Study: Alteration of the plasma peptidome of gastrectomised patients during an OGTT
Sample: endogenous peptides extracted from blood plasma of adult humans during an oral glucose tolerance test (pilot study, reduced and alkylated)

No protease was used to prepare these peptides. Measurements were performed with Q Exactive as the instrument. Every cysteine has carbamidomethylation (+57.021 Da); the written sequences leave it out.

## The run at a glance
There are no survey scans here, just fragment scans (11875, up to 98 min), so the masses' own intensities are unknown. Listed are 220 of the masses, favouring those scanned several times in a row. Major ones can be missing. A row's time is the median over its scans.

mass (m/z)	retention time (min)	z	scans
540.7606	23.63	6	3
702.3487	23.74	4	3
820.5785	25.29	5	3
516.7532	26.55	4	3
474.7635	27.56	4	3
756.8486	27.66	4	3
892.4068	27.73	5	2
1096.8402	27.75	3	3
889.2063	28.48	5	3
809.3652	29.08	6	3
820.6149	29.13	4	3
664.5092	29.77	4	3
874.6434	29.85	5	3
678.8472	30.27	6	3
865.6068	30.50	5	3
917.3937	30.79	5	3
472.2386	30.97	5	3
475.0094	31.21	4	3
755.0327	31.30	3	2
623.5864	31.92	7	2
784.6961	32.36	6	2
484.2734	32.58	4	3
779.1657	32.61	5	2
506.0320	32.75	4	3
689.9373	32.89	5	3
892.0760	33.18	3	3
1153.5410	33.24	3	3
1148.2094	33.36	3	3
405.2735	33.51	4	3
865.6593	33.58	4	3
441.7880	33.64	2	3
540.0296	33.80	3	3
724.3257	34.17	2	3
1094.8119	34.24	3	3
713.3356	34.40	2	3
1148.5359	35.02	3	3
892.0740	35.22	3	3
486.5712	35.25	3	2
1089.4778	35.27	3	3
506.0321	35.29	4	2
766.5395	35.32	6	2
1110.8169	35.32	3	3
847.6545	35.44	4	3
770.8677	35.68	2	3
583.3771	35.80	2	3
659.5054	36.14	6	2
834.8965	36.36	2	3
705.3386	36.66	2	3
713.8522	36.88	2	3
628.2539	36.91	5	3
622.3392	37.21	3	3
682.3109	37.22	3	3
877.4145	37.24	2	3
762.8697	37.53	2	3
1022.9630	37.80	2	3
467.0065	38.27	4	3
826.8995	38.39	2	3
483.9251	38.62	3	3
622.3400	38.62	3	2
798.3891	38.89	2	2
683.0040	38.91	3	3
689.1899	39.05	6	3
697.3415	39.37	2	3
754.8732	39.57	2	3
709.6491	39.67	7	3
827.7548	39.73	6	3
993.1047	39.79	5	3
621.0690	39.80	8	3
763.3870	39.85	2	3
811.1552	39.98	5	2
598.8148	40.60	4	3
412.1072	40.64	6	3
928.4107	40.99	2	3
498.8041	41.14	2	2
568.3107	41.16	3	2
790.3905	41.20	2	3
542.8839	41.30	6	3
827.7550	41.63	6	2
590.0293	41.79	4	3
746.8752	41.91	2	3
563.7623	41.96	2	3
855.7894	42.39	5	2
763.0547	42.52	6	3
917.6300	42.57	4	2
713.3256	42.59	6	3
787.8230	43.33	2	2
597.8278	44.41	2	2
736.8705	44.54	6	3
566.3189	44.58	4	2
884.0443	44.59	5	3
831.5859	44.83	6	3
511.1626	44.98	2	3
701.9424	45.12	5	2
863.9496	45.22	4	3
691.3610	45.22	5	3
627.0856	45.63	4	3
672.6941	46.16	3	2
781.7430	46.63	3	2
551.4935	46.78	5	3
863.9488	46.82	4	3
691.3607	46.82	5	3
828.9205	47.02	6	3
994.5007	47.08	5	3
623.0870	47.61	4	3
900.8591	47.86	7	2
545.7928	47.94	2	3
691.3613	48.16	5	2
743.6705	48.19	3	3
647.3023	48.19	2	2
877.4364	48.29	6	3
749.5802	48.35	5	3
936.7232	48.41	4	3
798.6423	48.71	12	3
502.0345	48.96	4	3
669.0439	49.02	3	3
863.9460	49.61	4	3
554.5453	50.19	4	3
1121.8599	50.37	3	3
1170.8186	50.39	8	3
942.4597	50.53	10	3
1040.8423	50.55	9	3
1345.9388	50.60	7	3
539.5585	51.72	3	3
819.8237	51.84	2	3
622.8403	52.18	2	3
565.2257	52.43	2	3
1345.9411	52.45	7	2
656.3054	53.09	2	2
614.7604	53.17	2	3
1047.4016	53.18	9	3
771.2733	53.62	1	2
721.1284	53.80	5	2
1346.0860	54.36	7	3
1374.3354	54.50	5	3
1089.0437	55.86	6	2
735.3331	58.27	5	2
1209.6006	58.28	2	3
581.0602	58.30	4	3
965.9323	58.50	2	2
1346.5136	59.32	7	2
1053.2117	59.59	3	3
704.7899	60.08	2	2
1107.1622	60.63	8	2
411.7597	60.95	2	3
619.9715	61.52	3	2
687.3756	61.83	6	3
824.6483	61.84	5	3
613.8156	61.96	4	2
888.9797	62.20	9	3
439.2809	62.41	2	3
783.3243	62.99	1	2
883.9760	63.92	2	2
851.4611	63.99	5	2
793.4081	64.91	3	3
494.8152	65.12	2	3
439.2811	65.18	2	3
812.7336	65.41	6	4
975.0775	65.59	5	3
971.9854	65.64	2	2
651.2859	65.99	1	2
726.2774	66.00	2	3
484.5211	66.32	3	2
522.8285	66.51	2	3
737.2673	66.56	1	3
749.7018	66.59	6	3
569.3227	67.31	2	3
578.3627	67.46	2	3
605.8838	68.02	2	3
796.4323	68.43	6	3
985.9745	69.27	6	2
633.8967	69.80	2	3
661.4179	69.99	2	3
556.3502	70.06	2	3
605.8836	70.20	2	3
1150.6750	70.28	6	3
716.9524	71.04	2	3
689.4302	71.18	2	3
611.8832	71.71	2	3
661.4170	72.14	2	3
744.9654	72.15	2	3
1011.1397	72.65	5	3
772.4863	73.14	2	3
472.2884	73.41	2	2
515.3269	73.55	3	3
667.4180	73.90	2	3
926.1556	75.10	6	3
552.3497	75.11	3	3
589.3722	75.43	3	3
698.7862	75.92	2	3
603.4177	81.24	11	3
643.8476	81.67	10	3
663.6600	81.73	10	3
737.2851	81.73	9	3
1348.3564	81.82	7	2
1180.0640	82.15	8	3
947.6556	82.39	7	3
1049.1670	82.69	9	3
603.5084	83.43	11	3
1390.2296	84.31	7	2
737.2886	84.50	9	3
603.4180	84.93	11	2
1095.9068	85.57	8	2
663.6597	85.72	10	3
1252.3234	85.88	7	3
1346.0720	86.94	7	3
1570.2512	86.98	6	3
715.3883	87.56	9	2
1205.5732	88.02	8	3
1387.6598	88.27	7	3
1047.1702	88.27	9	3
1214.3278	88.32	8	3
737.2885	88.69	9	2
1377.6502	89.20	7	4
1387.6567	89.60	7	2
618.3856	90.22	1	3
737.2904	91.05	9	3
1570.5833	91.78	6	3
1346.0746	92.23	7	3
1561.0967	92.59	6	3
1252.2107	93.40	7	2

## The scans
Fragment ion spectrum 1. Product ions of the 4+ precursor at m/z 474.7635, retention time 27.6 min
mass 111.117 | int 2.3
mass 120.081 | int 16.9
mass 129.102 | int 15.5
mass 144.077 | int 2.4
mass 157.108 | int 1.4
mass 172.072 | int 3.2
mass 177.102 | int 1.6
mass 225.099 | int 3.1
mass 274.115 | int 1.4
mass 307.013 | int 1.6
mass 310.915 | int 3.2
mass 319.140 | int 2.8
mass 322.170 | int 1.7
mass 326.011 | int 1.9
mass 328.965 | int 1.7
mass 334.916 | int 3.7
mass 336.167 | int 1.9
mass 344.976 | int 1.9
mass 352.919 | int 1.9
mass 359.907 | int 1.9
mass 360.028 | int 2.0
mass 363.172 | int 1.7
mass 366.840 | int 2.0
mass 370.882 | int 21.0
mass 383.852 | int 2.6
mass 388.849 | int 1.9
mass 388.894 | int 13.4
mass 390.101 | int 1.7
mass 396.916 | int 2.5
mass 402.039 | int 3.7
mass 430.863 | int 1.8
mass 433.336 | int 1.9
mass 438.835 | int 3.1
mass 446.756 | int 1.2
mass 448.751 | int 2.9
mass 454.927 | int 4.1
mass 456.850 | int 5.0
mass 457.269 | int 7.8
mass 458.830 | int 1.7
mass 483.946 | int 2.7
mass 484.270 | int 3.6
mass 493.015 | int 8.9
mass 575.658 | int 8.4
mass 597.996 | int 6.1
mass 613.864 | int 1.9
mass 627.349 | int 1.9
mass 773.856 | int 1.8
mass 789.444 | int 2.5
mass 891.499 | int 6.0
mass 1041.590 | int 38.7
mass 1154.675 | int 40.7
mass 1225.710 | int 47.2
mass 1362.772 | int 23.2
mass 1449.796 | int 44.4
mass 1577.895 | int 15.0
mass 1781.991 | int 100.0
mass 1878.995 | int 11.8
Peak identities: 457.27 is y7++; 1041.59 is y8 +Q; 1154.68 is y9 +L; 1225.71 is y10 +A; 1362.77 is y11 +H; 454.93 is y11+++; 1449.80 is y12 +S; 483.95 is y12+++; 1577.90 is y13 +K; 789.44 is y13++; 575.66 is y14+++ +F; 1781.99 is y15 +G; 891.50 is y15++; 172.07 is b2 +NG; 319.14 is b3 +F; 336.17 is b6++ +KSH; 157.11 is y1-H2O; 448.75 is y7-NH3++; 363.17 is b7-NH3++; 144.08 is a2; 225.10 is internal SH; 120.08 is imm F
Candidate: NGFKSHALQLNNRQIR, probability 99%

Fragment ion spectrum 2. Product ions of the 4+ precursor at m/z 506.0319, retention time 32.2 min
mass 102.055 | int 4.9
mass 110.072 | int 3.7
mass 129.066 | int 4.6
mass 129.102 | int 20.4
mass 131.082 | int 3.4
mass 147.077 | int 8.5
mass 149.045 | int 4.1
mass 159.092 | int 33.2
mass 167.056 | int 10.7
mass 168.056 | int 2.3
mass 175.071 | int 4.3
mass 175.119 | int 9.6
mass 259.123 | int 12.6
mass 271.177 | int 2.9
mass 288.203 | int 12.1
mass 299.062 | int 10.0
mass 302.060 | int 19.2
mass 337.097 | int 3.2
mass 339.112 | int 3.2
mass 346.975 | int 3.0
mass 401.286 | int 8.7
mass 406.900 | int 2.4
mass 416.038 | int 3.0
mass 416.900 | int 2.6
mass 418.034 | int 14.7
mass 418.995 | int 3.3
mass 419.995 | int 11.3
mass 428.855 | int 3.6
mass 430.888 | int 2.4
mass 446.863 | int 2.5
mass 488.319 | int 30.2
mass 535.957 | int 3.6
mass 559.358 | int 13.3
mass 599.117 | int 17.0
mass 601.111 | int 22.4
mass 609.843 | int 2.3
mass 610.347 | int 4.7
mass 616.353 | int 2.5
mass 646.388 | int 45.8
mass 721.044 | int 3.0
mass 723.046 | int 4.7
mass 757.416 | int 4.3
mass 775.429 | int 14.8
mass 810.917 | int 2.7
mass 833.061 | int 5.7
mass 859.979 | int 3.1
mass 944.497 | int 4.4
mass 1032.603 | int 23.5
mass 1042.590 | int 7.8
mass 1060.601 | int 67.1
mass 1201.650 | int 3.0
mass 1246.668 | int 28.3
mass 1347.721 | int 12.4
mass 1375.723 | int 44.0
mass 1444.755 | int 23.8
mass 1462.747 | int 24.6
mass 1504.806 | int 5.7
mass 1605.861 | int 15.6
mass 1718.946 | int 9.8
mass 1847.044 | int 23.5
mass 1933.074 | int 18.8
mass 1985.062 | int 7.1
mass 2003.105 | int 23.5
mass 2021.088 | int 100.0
Peak identities: 175.12 is y1 +R; 288.20 is y2 +L; 401.29 is y3 +L; 488.32 is y4 +S; 559.36 is y5 +A; 646.39 is y6 +S; 775.43 is y7 +E; 1504.81 is y12; 1605.86 is y13 +T; 535.96 is y13+++; 1718.95 is y14 +I; 859.98 is y14++; 1847.04 is y15 +K; 616.35 is y15+++; 175.07 is b2 +SS; 1060.60 is b9; 1246.67 is b10 +W; 1375.72 is b11 +E; 1462.75 is b12 +S; 810.92 is b14++ +AS; 271.18 is y2-NH3; 757.42 is y7-H2O; 1042.59 is b9-H2O; 1444.76 is b12-H2O; 147.08 is a2; 1032.60 is a9; 1347.72 is a11; 102.06 is imm E; 110.07 is imm H; 159.09 is imm W
Candidate: SSKITHRIHWESASLLR, probability 99%

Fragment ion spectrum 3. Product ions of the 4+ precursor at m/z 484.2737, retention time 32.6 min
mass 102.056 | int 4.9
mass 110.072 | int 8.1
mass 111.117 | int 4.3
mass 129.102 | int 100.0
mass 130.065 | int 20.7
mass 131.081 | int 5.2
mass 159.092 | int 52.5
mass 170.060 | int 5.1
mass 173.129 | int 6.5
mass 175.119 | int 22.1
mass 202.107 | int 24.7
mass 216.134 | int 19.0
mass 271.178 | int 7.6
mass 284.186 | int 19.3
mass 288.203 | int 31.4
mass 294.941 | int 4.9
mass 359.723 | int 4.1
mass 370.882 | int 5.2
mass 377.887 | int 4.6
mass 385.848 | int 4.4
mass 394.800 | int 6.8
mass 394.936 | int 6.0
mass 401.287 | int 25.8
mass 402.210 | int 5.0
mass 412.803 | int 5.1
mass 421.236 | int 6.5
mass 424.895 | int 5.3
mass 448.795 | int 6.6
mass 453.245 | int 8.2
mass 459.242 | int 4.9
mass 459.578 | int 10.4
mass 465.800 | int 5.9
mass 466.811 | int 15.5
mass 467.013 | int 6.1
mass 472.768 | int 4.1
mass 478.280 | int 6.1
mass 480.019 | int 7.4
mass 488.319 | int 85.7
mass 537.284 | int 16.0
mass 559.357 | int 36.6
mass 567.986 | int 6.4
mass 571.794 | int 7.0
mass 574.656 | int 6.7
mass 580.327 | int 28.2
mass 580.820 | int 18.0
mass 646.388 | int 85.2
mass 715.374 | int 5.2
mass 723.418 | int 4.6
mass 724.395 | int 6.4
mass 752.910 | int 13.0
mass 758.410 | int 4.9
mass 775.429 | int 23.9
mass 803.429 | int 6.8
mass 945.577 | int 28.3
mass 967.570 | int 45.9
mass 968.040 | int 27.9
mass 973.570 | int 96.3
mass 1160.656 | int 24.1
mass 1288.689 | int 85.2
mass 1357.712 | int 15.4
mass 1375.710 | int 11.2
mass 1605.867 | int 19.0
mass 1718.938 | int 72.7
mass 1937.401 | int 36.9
Against scan 2, the neutral mass is about 87.03 Da lighter. Shared peaks include scan 2's y2, y3, y4, y5, y6, y7, y13 and y14. Shifted by that mass: scan 2's b9 to 973.57 (b8 here), b11 to 1288.69 (b10 here), b12 to 1375.71 (b11 here).
Peak identities: 175.12 is y1 +R; 288.20 is y2 +L; 401.29 is y3 +L; 488.32 is y4 +S; 559.36 is y5 +A; 646.39 is y6 +S; 775.43 is y7 +E; 752.91 is y12++; 1605.87 is y13 +T; 803.43 is y13++; 1718.94 is y14 +I; 216.13 is b2 +SK; 723.42 is b6; 973.57 is b8 +IH; 580.33 is b9++ +W; 1288.69 is b10 +E; 1375.71 is b11 +S; 459.24 is b11+++; 271.18 is y2-NH3; 758.41 is y7-NH3; 478.28 is b8-H2O++; 1357.71 is b11-H2O; 715.37 is b12-NH3++; 945.58 is a8; 480.02 is parent-NH3++++; 102.06 is imm E; 110.07 is imm H; 159.09 is imm W
Candidate: SKITHRIHWESASLLR, probability 99%

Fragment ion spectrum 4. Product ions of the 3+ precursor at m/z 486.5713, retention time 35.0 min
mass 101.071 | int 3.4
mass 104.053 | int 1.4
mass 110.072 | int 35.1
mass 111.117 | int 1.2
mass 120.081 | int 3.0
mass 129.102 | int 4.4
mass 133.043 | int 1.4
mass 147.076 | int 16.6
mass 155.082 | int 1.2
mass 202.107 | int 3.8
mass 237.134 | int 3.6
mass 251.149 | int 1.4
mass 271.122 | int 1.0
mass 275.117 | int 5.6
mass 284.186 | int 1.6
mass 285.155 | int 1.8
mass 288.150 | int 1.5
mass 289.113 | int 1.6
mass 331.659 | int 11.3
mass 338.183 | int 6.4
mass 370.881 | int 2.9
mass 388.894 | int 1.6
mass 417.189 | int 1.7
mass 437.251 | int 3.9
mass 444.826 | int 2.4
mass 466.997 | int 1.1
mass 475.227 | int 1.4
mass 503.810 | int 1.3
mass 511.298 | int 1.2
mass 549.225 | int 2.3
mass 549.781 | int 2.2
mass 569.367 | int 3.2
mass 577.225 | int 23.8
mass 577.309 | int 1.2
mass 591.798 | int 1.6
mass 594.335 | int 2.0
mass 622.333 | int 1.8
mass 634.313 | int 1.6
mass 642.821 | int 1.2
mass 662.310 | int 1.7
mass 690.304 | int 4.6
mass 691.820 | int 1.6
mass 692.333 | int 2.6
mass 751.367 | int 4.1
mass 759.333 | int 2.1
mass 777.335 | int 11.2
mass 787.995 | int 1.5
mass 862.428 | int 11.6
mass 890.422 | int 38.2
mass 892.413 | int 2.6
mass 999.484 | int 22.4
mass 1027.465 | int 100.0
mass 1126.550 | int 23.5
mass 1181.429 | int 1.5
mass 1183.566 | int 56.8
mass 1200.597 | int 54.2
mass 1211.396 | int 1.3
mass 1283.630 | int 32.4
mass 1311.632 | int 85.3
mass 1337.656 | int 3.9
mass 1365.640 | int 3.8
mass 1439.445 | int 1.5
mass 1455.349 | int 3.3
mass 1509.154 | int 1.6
Peak identities: 147.08 is y2 +AG; 288.15 is b2 +MR; 417.19 is b3 +E; 577.23 is b4 +C; 289.11 is b4++; 690.30 is b5 +I; 777.34 is b6 +S; 890.42 is b7 +I; 1027.47 is b8 +H; 1126.55 is b9 +V; 1183.57 is b10 +G; 1311.63 is b11 +Q; 751.37 is y8-NH3; 271.12 is b2-NH3; 759.33 is b6-H2O; 1365.64 is b12-NH3; 549.23 is a4; 662.31 is a5; 862.43 is a7; 999.48 is a8; 1283.63 is a11; 237.13 is internal HV; 251.15 is internal IH; 285.16 is internal VGQ; 338.18 is internal SIH; 437.25 is internal SIHV; 101.07 is imm Q; 104.05 is imm M; 110.07 is imm H; 133.04 is imm C(cam)
Candidate: MRECISIHVGQAG, probability 99%

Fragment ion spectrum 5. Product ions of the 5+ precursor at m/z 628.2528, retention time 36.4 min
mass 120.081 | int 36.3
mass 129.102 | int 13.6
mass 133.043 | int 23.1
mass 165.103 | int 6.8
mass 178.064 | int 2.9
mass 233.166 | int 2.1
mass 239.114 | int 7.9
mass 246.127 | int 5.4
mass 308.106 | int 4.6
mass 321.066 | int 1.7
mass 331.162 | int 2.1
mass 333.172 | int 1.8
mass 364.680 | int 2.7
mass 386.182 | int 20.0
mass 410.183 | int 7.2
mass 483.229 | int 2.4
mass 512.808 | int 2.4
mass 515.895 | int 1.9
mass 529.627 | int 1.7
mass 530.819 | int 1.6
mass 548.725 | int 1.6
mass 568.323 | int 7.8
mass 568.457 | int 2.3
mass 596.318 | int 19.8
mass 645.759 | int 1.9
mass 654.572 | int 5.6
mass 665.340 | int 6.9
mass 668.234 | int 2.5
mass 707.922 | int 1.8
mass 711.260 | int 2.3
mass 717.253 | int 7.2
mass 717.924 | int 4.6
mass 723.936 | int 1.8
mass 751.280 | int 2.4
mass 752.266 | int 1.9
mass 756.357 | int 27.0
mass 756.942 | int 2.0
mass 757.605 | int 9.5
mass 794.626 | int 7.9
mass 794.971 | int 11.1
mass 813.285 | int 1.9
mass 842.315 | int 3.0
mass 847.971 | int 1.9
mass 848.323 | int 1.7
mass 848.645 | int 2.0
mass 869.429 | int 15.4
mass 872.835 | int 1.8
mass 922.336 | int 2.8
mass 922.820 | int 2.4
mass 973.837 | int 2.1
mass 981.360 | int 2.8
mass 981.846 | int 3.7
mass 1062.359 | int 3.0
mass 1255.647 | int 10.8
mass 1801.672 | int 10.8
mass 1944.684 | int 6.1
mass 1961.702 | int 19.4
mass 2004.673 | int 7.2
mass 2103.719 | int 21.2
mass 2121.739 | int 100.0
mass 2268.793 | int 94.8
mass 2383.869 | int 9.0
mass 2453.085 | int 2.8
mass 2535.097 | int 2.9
Peak identities: 872.84 is y13++; 1801.67 is y14 +G; 1961.70 is y15 +C; 981.36 is y15++; 654.57 is y15+++; 2121.74 is y16 +C; 707.92 is y16+++; 2268.79 is y17 +F; 756.94 is y17+++; 794.63 is y18+++ +I; 847.97 is y19+++ +C; 239.11 is b2 +TH; 386.18 is b3 +F; 483.23 is b4 +P; 596.32 is b5 +I; 756.36 is b6 +C; 869.43 is b7 +I; 1944.68 is y15-NH3; 2103.72 is y16-H2O; 848.32 is b13-H2O++; 568.32 is a5; 308.11 is internal FC; 321.07 is internal CC; 120.08 is imm F; 133.04 is imm C(cam)
Candidate: THFPICIFCCGCCHRSKCGMCCKT, probability 90%

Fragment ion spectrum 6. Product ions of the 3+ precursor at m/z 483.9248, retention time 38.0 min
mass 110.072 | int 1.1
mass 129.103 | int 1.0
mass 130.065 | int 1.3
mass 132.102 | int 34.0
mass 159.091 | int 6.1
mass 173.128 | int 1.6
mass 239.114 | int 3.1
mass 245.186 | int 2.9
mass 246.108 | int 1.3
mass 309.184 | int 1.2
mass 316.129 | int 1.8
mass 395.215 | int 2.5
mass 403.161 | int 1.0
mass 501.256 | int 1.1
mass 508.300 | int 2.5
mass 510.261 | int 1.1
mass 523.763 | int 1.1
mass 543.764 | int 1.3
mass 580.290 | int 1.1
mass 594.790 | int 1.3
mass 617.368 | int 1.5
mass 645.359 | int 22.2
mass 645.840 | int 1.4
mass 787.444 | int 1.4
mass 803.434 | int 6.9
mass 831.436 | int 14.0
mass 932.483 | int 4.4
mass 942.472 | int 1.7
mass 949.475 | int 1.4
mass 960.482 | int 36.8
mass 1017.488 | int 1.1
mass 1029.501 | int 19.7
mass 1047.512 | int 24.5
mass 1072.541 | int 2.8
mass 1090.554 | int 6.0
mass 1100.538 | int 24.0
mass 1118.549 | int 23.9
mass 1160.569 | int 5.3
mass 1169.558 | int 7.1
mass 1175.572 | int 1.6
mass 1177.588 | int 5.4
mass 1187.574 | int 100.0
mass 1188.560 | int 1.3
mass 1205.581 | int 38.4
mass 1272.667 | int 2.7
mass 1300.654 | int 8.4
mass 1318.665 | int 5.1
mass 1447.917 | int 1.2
Peak identities: 132.10 is y1 +L; 245.19 is y2 +L; 942.47 is y8; 239.11 is b2 +TH; 395.22 is b3 +R; 508.30 is b4 +I; 645.36 is b5 +H; 831.44 is b6 +W; 960.48 is b7 +E; 1047.51 is b8 +S; 1118.55 is b9 +A; 1205.58 is b10 +S; 1318.67 is b11 +L; 1029.50 is b8-H2O; 1100.54 is b9-H2O; 1187.57 is b10-H2O; 1188.56 is b10-NH3; 1300.65 is b11-H2O; 932.48 is a7; 1090.55 is a9; 1177.59 is a10; 246.11 is internal SAS; 316.13 is internal WE; 403.16 is internal WES; 110.07 is imm H; 159.09 is imm W
Candidate: THRIHWESASLL, probability 99%

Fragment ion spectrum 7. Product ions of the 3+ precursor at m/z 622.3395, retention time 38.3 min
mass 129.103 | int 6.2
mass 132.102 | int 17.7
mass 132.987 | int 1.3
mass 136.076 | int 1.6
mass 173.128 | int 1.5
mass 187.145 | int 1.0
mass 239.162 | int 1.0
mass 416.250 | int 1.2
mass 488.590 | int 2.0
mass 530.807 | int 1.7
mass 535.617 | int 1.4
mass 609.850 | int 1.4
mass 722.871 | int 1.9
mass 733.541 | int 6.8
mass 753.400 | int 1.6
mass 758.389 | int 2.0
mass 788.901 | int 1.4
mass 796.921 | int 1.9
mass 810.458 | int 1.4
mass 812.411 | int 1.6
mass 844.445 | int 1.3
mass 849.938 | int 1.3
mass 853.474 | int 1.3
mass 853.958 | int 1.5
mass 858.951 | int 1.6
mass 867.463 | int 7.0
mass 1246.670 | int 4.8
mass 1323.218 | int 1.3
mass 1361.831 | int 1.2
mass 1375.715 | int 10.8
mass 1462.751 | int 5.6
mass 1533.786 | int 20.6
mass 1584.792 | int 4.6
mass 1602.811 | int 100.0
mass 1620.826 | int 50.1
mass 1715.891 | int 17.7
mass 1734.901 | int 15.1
Against scan 2, this peptide measures about 156.10 Da lighter. The peaks in common include that scan's b10, b11 and b12. Shifted by that mass: that scan's y2 to 132.10 (y1 here).
Peak identities: 132.10 is y1 +L; 416.25 is b4; 810.46 is b7 +THR; 530.81 is b9++ +IH; 1246.67 is b10 +W; 1375.72 is b11 +E; 1462.75 is b12 +S; 1533.79 is b13 +A; 1620.83 is b14 +S; 867.46 is b15++ +L; 722.87 is b12-H2O++; 758.39 is b13-H2O++; 1602.81 is b14-H2O; 1715.89 is b15-H2O; 858.95 is b15-NH3++
Candidate: SSKITHRIHWESASLL, probability 99%

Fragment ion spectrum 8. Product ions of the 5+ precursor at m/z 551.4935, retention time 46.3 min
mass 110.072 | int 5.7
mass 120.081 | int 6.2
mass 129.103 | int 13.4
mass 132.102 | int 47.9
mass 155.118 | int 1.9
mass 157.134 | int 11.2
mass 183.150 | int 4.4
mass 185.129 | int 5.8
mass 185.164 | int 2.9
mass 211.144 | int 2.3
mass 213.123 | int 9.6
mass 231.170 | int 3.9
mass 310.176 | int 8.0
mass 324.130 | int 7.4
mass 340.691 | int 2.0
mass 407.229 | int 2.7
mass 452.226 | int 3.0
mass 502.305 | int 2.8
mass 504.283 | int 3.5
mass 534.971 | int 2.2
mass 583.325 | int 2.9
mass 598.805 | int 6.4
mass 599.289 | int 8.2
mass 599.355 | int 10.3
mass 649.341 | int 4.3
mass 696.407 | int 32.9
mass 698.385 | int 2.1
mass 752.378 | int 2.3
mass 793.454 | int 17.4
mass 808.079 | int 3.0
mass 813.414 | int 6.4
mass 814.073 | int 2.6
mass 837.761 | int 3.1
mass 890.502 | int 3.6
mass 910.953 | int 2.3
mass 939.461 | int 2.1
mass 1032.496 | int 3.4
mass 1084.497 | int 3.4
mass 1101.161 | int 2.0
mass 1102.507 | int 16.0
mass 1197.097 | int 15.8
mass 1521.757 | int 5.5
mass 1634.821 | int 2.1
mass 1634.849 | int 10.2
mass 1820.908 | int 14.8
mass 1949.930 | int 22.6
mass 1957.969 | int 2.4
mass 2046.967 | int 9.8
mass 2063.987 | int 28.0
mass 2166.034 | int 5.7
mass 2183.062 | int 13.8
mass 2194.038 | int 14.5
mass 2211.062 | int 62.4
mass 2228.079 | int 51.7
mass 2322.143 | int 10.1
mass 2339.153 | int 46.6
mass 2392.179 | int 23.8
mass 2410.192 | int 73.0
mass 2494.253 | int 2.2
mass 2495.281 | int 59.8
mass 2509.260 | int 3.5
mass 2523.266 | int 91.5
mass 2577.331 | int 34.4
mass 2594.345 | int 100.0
Peak identities: 132.10 is y1 +L; 231.17 is y2 +V; 324.13 is b3 +DAH; 452.23 is b4 +K; 1521.76 is b13; 1634.85 is b14 +L; 1820.91 is b16 +GE; 910.95 is b16++; 1949.93 is b17 +E; 2063.99 is b18 +N; 1032.50 is b18++; 2211.06 is b19 +F; 2339.15 is b20 +K; 2410.19 is b21 +A; 2523.27 is b22 +L; 752.38 is b13-H2O++; 2046.97 is b18-NH3; 2194.04 is b19-NH3; 2322.14 is b20-NH3; 2392.18 is b21-H2O; 1197.10 is b21-NH3++; 2183.06 is a19; 2495.28 is a22; 157.13 is internal AL-CO; 185.13 is internal AL; 504.28 is internal FKDL; 110.07 is imm H; 120.08 is imm F
Candidate: DAHKSEVAHRFKDLGEENFKALVL, probability 99%

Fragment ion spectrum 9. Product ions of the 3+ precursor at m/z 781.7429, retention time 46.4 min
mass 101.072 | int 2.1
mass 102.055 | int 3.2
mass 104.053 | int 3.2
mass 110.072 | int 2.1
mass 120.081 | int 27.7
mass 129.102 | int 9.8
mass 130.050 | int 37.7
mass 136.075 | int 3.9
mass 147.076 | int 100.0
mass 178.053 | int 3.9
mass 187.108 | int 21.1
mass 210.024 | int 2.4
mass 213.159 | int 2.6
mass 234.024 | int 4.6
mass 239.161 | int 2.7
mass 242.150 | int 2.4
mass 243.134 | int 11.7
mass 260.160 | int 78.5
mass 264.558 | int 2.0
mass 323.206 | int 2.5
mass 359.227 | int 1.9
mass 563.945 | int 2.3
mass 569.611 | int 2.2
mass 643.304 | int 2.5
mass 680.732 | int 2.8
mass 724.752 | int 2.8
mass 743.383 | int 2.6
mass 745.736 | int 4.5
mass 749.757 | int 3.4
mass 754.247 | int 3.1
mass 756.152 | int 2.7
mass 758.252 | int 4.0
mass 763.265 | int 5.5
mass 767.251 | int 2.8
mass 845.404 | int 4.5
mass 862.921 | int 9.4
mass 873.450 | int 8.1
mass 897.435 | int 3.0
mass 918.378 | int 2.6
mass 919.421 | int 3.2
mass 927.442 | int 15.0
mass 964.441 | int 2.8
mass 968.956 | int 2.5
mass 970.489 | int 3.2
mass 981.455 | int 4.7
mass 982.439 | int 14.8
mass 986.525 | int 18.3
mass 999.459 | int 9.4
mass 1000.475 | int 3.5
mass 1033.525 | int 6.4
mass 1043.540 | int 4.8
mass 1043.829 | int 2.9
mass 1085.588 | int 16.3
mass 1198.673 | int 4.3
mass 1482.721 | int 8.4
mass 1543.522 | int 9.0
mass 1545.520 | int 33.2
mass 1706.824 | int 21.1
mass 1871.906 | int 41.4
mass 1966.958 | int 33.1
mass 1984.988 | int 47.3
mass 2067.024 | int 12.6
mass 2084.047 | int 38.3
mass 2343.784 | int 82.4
Peak identities: 147.08 is y1 +Q; 260.16 is y2 +L; 359.23 is y3 +V; 643.30 is b5; 999.46 is b8 +LNE; 862.92 is b15++; 1871.91 is b16 +F; 1984.99 is b17 +L; 2084.05 is b18 +V; 130.05 is y1-NH3; 242.15 is y2-H2O; 243.13 is y2-NH3; 981.46 is b8-H2O; 982.44 is b8-NH3; 1706.82 is b15-H2O; 927.44 is b16-H2O++; 1966.96 is b17-H2O; 2067.02 is b18-NH3; 1033.53 is b18-H2O++; 101.07 is a1; 213.16 is internal LV; 323.21 is internal PPK; 102.06 is imm E; 120.08 is imm F
Candidate: QEKQELNEPPKQSTSFLVLQ, probability 90%

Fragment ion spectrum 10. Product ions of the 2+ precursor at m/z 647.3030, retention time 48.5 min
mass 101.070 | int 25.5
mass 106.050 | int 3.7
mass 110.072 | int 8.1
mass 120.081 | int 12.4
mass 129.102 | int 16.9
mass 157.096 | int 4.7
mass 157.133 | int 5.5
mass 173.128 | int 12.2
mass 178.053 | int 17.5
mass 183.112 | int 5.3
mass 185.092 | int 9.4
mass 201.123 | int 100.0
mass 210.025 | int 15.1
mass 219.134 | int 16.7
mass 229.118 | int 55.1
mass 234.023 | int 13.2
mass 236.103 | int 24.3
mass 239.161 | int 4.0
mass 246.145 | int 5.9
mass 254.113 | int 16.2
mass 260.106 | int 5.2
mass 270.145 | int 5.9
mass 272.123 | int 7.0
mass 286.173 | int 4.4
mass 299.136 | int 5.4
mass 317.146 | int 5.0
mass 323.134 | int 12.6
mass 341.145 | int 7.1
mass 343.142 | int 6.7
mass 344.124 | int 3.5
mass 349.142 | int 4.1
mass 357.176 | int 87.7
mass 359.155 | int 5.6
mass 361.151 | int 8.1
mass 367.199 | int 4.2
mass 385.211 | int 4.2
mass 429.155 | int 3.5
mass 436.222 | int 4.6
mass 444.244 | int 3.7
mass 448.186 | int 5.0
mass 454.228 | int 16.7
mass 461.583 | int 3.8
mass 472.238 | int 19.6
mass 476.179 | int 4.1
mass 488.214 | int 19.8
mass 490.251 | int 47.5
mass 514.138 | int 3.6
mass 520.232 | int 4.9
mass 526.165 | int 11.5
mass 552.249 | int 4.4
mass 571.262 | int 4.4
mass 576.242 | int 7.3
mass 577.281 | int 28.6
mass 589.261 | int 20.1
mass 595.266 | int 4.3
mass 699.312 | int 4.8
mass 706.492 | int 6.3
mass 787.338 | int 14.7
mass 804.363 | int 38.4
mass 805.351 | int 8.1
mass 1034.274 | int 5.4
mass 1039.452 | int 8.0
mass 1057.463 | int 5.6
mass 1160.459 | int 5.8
Peak identities: 106.05 is y1 +S; 219.13 is y2 +L; 490.25 is y5 +PSS; 577.28 is y6 +S; 229.12 is b2 +DI; 357.18 is b3 +Q; 488.21 is b4 +M; 589.26 is b5 +T; 804.36 is b7 +QS; 472.24 is y5-H2O; 699.31 is b6-H2O; 787.34 is b7-NH3; 1057.46 is b10-H2O; 201.12 is a2; 157.10 is internal SP-CO; 185.09 is internal SP; 254.11 is internal SPS-H2O; 260.11 is internal QM; 272.12 is internal SPS; 299.14 is internal TQS-H2O; 317.15 is internal TQS; 343.14 is internal QMT-H2O; 359.16 is internal SPSS; 361.15 is internal QMT; 448.19 is internal MTQS; 101.07 is imm Q
Candidate: DIQMTQSPSSLS, probability 99%

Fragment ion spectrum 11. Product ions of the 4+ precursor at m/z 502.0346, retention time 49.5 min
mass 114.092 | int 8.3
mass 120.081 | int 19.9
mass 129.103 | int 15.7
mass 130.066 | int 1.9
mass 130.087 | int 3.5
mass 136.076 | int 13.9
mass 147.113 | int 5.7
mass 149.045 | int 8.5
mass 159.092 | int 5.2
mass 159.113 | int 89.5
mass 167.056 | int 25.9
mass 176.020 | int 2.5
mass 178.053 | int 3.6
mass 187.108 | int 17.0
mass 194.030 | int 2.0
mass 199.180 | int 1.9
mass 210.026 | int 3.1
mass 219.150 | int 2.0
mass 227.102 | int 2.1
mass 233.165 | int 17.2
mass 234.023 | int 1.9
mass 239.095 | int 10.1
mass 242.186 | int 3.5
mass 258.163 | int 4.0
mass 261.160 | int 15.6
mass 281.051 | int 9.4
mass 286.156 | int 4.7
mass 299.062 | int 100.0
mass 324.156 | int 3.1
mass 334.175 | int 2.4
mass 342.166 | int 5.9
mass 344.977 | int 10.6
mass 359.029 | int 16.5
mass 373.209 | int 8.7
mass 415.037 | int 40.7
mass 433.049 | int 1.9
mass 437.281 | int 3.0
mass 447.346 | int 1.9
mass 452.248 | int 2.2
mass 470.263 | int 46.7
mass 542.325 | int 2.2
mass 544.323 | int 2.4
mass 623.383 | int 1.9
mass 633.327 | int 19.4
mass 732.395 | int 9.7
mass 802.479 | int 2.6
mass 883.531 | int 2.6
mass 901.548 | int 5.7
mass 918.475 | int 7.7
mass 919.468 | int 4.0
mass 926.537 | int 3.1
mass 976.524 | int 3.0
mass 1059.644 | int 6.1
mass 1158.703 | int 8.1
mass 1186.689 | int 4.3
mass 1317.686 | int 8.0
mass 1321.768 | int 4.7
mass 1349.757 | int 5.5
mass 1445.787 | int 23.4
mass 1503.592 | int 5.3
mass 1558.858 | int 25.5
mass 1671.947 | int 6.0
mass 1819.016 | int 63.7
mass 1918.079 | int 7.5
Peak identities: 147.11 is y1 +K; 373.21 is y3 +PE; 470.26 is y4 +P; 633.33 is y5 +Y; 732.40 is y6 +V; 918.48 is y7 +W; 1317.69 is y11; 1445.79 is y12 +K; 1558.86 is y13 +I; 1671.95 is y14 +L; 1819.02 is y15 +F; 1918.08 is y16 +V; 187.11 is b2 +SV; 334.18 is b3 +F; 129.10 is y1-H2O; 130.09 is y1-NH3; 130.07 is y2-NH3++; 452.25 is y4-H2O; 159.11 is a2; 227.10 is internal PE; 233.17 is internal FL-CO; 242.19 is internal IK; 258.16 is internal VW-CO; 261.16 is internal FL; 286.16 is internal VW; 324.16 is internal PPE; 120.08 is imm F; 136.08 is imm Y; 159.09 is imm W
Candidate: SVFLIKGDKVWVYPPEK, probability 99%

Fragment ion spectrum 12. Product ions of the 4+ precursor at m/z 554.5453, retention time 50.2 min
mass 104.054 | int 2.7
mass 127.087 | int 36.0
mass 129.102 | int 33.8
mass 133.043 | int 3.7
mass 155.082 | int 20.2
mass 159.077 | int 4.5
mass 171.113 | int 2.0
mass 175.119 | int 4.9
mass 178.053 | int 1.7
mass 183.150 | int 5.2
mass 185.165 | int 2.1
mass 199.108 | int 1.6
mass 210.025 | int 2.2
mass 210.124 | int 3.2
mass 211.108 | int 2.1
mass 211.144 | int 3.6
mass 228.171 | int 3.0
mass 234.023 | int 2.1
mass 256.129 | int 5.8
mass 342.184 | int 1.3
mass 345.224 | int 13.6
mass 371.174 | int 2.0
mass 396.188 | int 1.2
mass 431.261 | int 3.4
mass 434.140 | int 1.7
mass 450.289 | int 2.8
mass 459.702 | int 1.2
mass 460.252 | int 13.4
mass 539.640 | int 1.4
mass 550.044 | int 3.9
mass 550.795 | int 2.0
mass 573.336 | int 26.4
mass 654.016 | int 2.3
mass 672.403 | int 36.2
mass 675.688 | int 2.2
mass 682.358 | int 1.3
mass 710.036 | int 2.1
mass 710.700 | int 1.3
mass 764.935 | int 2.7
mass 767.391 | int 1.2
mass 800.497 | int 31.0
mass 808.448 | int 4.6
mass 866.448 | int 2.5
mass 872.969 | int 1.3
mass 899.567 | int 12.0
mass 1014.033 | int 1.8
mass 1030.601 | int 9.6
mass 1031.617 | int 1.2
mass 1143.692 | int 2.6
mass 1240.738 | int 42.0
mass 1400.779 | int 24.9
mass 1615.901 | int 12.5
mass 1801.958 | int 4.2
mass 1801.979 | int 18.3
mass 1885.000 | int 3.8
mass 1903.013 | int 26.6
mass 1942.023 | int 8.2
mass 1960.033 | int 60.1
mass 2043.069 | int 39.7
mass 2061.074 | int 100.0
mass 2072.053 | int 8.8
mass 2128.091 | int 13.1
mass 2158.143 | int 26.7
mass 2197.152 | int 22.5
Peak identities: 175.12 is y1 +R; 345.22 is y3 +AV; 460.25 is y4 +D; 573.34 is y5 +L; 672.40 is y6 +V; 800.50 is y7 +K; 899.57 is y8 +V; 450.29 is y8++; 1030.60 is y9 +M; 1143.69 is y10 +L; 1240.74 is y11 +P; 1400.78 is y12 +C; 764.94 is y13++ +K; 1615.90 is y14 +S; 808.45 is y14++; 872.97 is y15++ +E; 1801.96 is y16 +G; 1903.01 is y17 +T; 1960.03 is y18 +G; 654.02 is y18+++; 2061.07 is y19 +T; 2158.14 is y20 +P; 155.08 is b2 +GP; 256.13 is b3 +T; 1885.00 is y17-H2O; 1942.02 is y18-H2O; 2043.07 is y19-H2O; 396.19 is b5-H2O; 127.09 is a2; 550.04 is parent-H2O++++; 159.08 is internal TG; 171.11 is internal AV; 183.15 is internal PL-CO; 199.11 is internal PT; 211.14 is internal PL; 228.17 is internal VK; 342.18 is internal PLM; 371.17 is internal CPL; 104.05 is imm M; 133.04 is imm C(cam)
Candidate: GPTGTGESKCPLMVKVLDAVR, probability 99%

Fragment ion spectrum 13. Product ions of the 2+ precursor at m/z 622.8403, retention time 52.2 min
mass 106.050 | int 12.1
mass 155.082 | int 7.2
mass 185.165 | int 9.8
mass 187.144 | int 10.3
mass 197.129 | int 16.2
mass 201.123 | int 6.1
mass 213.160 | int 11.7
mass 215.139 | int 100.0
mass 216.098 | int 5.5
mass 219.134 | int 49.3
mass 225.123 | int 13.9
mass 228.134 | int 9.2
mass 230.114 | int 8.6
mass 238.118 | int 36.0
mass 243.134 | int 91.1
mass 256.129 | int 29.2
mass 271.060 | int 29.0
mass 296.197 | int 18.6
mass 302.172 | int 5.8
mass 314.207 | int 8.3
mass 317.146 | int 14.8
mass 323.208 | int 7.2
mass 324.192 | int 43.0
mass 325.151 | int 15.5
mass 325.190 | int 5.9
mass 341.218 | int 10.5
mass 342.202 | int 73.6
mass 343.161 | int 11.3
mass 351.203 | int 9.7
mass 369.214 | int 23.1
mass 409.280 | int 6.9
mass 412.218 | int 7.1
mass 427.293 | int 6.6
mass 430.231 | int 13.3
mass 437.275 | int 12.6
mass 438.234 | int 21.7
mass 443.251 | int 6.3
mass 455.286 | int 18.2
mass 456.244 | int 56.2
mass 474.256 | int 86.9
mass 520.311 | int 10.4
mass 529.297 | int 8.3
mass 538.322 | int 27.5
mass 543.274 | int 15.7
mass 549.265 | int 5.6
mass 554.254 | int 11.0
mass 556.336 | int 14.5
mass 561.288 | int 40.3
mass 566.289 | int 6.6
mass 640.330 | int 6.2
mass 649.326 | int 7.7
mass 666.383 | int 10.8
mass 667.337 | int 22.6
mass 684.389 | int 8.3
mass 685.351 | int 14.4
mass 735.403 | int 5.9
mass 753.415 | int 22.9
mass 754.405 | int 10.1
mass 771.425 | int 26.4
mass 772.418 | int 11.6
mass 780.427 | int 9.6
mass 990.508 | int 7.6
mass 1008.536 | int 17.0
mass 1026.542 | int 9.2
Peak identities: 106.05 is y1 +S; 219.13 is y2 +L; 474.26 is y5 +PGT; 561.29 is y6 +S; 243.13 is b2 +EI; 342.20 is b3 +V; 455.29 is b4 +L; 556.34 is b5 +T; 684.39 is b6 +Q; 771.43 is b7 +S; 1026.54 is b10 +PGT; 201.12 is y2-H2O; 302.17 is y3-H2O; 456.24 is y5-H2O; 543.27 is y6-H2O; 225.12 is b2-H2O; 324.19 is b3-H2O; 437.28 is b4-H2O; 538.32 is b5-H2O; 666.38 is b6-H2O; 753.42 is b7-H2O; 754.41 is b7-NH3; 1008.54 is b10-H2O; 215.14 is a2; 314.21 is a3; 427.29 is a4; 155.08 is internal PG; 185.17 is internal IV-CO; 213.16 is internal IV; 216.10 is internal QS; 230.11 is internal TQ; 238.12 is internal PGT-H2O; 256.13 is internal PGT; 317.15 is internal TQS; 343.16 is internal SPGT; 369.21 is internal PGTL; 430.23 is internal LTQS
Candidate: EIVLTQSPGTLS, probability 99%

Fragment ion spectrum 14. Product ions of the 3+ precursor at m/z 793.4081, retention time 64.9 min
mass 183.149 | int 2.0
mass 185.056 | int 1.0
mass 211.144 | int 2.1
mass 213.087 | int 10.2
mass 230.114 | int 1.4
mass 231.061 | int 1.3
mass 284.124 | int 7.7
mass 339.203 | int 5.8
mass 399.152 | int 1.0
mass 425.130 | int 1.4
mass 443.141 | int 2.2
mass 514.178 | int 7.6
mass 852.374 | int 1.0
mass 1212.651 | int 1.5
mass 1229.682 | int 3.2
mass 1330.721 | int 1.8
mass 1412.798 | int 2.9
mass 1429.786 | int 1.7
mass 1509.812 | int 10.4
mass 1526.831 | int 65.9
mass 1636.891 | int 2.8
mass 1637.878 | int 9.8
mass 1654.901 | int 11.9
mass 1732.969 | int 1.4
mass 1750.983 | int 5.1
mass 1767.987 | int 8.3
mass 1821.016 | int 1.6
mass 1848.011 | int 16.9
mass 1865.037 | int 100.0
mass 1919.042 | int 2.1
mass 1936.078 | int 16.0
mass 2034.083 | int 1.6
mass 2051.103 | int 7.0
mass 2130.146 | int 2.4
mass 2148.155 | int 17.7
Peak identities: 1229.68 is y10; 1330.72 is y11 +T; 1429.79 is y12 +V; 1526.83 is y13 +P; 1654.90 is y14 +Q; 1767.99 is y15 +L; 1865.04 is y16 +P; 1936.08 is y17 +A; 2051.10 is y18 +D; 2148.16 is y19 +P; 231.06 is b2 +DD; 443.14 is b4 +PD; 514.18 is b5 +A; 852.37 is b8 +PLQ; 1212.65 is y10-NH3; 1509.81 is y13-NH3; 1636.89 is y14-H2O; 1637.88 is y14-NH3; 1848.01 is y16-NH3; 1919.04 is y17-NH3; 2034.08 is y18-NH3; 2130.15 is y19-H2O; 425.13 is b4-H2O; 183.15 is internal PL-CO; 211.14 is internal PL; 213.09 is internal DP; 284.12 is internal PDA; 339.20 is internal PLQ; 399.15 is internal DPDA
Candidate: DDPDAPLQPVTPLQLFEGRRN, probability 99%

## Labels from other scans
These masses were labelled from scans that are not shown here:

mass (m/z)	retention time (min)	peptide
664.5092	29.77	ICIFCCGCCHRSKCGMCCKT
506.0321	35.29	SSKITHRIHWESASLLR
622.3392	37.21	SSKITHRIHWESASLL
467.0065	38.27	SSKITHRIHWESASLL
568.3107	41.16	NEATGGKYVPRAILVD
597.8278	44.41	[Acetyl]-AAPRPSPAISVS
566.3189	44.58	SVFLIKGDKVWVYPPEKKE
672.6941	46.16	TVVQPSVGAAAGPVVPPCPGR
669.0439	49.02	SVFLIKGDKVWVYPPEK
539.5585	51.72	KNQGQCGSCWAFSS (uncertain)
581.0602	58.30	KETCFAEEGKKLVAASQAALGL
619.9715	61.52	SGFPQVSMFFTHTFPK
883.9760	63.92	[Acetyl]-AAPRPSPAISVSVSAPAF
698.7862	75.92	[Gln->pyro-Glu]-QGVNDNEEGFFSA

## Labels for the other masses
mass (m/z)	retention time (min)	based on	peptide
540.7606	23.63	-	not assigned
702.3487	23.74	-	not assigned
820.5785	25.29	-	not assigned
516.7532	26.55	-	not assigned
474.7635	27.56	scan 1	NGFKSHALQLNNRQIR
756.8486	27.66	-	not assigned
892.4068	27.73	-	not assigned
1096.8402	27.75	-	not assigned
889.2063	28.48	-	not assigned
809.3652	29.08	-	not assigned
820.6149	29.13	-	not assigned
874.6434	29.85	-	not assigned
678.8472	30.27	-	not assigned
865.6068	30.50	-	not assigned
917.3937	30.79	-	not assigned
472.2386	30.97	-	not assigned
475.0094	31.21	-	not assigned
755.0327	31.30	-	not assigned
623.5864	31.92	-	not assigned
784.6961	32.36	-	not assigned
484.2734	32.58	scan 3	SKITHRIHWESASLLR
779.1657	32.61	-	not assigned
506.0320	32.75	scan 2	SSKITHRIHWESASLLR
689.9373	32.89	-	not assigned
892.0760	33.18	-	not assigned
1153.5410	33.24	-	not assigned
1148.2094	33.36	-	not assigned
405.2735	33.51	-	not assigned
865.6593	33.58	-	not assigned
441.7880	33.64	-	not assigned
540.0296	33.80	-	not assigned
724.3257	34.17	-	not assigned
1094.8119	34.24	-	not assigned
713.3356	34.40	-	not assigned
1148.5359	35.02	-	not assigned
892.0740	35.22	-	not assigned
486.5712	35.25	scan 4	MRECISIHVGQAG
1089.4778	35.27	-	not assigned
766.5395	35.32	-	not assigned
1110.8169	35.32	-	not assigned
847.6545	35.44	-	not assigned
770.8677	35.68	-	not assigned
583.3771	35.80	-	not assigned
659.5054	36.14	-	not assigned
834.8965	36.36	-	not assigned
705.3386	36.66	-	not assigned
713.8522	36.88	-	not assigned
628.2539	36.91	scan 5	THFPICIFCCGCCHRSKCGMCCKT
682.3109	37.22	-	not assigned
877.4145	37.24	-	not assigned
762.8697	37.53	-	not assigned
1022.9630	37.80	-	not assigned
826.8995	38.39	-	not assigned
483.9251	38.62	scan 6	THRIHWESASLL
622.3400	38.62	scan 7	SSKITHRIHWESASLL
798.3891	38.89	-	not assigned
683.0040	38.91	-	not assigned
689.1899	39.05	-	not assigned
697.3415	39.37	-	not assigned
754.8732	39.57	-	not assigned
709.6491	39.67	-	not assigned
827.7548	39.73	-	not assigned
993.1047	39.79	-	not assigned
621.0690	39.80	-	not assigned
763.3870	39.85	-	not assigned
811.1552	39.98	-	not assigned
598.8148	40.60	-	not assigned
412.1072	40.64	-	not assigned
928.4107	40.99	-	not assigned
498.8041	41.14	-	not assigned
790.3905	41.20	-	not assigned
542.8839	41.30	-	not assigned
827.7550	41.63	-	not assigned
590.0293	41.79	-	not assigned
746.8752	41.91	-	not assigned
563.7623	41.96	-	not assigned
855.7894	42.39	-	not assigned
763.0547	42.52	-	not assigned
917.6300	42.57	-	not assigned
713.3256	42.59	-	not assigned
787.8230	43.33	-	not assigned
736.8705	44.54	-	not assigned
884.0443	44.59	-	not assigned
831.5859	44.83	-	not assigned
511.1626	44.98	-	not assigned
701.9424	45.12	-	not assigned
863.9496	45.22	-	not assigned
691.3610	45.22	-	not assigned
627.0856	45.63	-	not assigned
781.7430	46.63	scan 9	QEKQELNEPPKQSTSFLVLQ
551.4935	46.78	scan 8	DAHKSEVAHRFKDLGEENFKALVL
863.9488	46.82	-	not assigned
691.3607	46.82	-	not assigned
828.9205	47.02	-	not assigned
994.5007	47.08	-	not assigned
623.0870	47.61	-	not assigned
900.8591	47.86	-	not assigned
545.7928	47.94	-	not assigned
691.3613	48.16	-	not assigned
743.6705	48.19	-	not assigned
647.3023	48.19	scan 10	DIQMTQSPSSLS
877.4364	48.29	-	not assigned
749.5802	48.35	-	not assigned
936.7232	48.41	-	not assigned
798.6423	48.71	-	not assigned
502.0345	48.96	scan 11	SVFLIKGDKVWVYPPEK
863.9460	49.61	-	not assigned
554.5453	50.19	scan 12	GPTGTGESKCPLMVKVLDAVR
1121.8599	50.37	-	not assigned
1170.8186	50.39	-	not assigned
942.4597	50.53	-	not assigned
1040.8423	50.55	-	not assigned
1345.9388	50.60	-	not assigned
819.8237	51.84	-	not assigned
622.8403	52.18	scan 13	EIVLTQSPGTLS
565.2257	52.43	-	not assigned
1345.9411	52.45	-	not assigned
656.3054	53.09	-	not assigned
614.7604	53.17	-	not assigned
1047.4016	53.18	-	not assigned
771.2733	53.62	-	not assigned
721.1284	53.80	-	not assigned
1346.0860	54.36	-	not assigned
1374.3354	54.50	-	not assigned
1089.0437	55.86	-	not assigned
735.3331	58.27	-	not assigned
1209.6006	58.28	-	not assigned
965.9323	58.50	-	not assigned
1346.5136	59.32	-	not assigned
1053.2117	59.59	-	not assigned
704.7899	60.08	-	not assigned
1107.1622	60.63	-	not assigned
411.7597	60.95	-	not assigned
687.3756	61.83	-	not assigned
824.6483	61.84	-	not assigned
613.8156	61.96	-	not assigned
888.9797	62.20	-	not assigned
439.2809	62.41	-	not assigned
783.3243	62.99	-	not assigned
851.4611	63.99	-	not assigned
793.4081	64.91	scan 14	DDPDAPLQPVTPLQLFEGRRN
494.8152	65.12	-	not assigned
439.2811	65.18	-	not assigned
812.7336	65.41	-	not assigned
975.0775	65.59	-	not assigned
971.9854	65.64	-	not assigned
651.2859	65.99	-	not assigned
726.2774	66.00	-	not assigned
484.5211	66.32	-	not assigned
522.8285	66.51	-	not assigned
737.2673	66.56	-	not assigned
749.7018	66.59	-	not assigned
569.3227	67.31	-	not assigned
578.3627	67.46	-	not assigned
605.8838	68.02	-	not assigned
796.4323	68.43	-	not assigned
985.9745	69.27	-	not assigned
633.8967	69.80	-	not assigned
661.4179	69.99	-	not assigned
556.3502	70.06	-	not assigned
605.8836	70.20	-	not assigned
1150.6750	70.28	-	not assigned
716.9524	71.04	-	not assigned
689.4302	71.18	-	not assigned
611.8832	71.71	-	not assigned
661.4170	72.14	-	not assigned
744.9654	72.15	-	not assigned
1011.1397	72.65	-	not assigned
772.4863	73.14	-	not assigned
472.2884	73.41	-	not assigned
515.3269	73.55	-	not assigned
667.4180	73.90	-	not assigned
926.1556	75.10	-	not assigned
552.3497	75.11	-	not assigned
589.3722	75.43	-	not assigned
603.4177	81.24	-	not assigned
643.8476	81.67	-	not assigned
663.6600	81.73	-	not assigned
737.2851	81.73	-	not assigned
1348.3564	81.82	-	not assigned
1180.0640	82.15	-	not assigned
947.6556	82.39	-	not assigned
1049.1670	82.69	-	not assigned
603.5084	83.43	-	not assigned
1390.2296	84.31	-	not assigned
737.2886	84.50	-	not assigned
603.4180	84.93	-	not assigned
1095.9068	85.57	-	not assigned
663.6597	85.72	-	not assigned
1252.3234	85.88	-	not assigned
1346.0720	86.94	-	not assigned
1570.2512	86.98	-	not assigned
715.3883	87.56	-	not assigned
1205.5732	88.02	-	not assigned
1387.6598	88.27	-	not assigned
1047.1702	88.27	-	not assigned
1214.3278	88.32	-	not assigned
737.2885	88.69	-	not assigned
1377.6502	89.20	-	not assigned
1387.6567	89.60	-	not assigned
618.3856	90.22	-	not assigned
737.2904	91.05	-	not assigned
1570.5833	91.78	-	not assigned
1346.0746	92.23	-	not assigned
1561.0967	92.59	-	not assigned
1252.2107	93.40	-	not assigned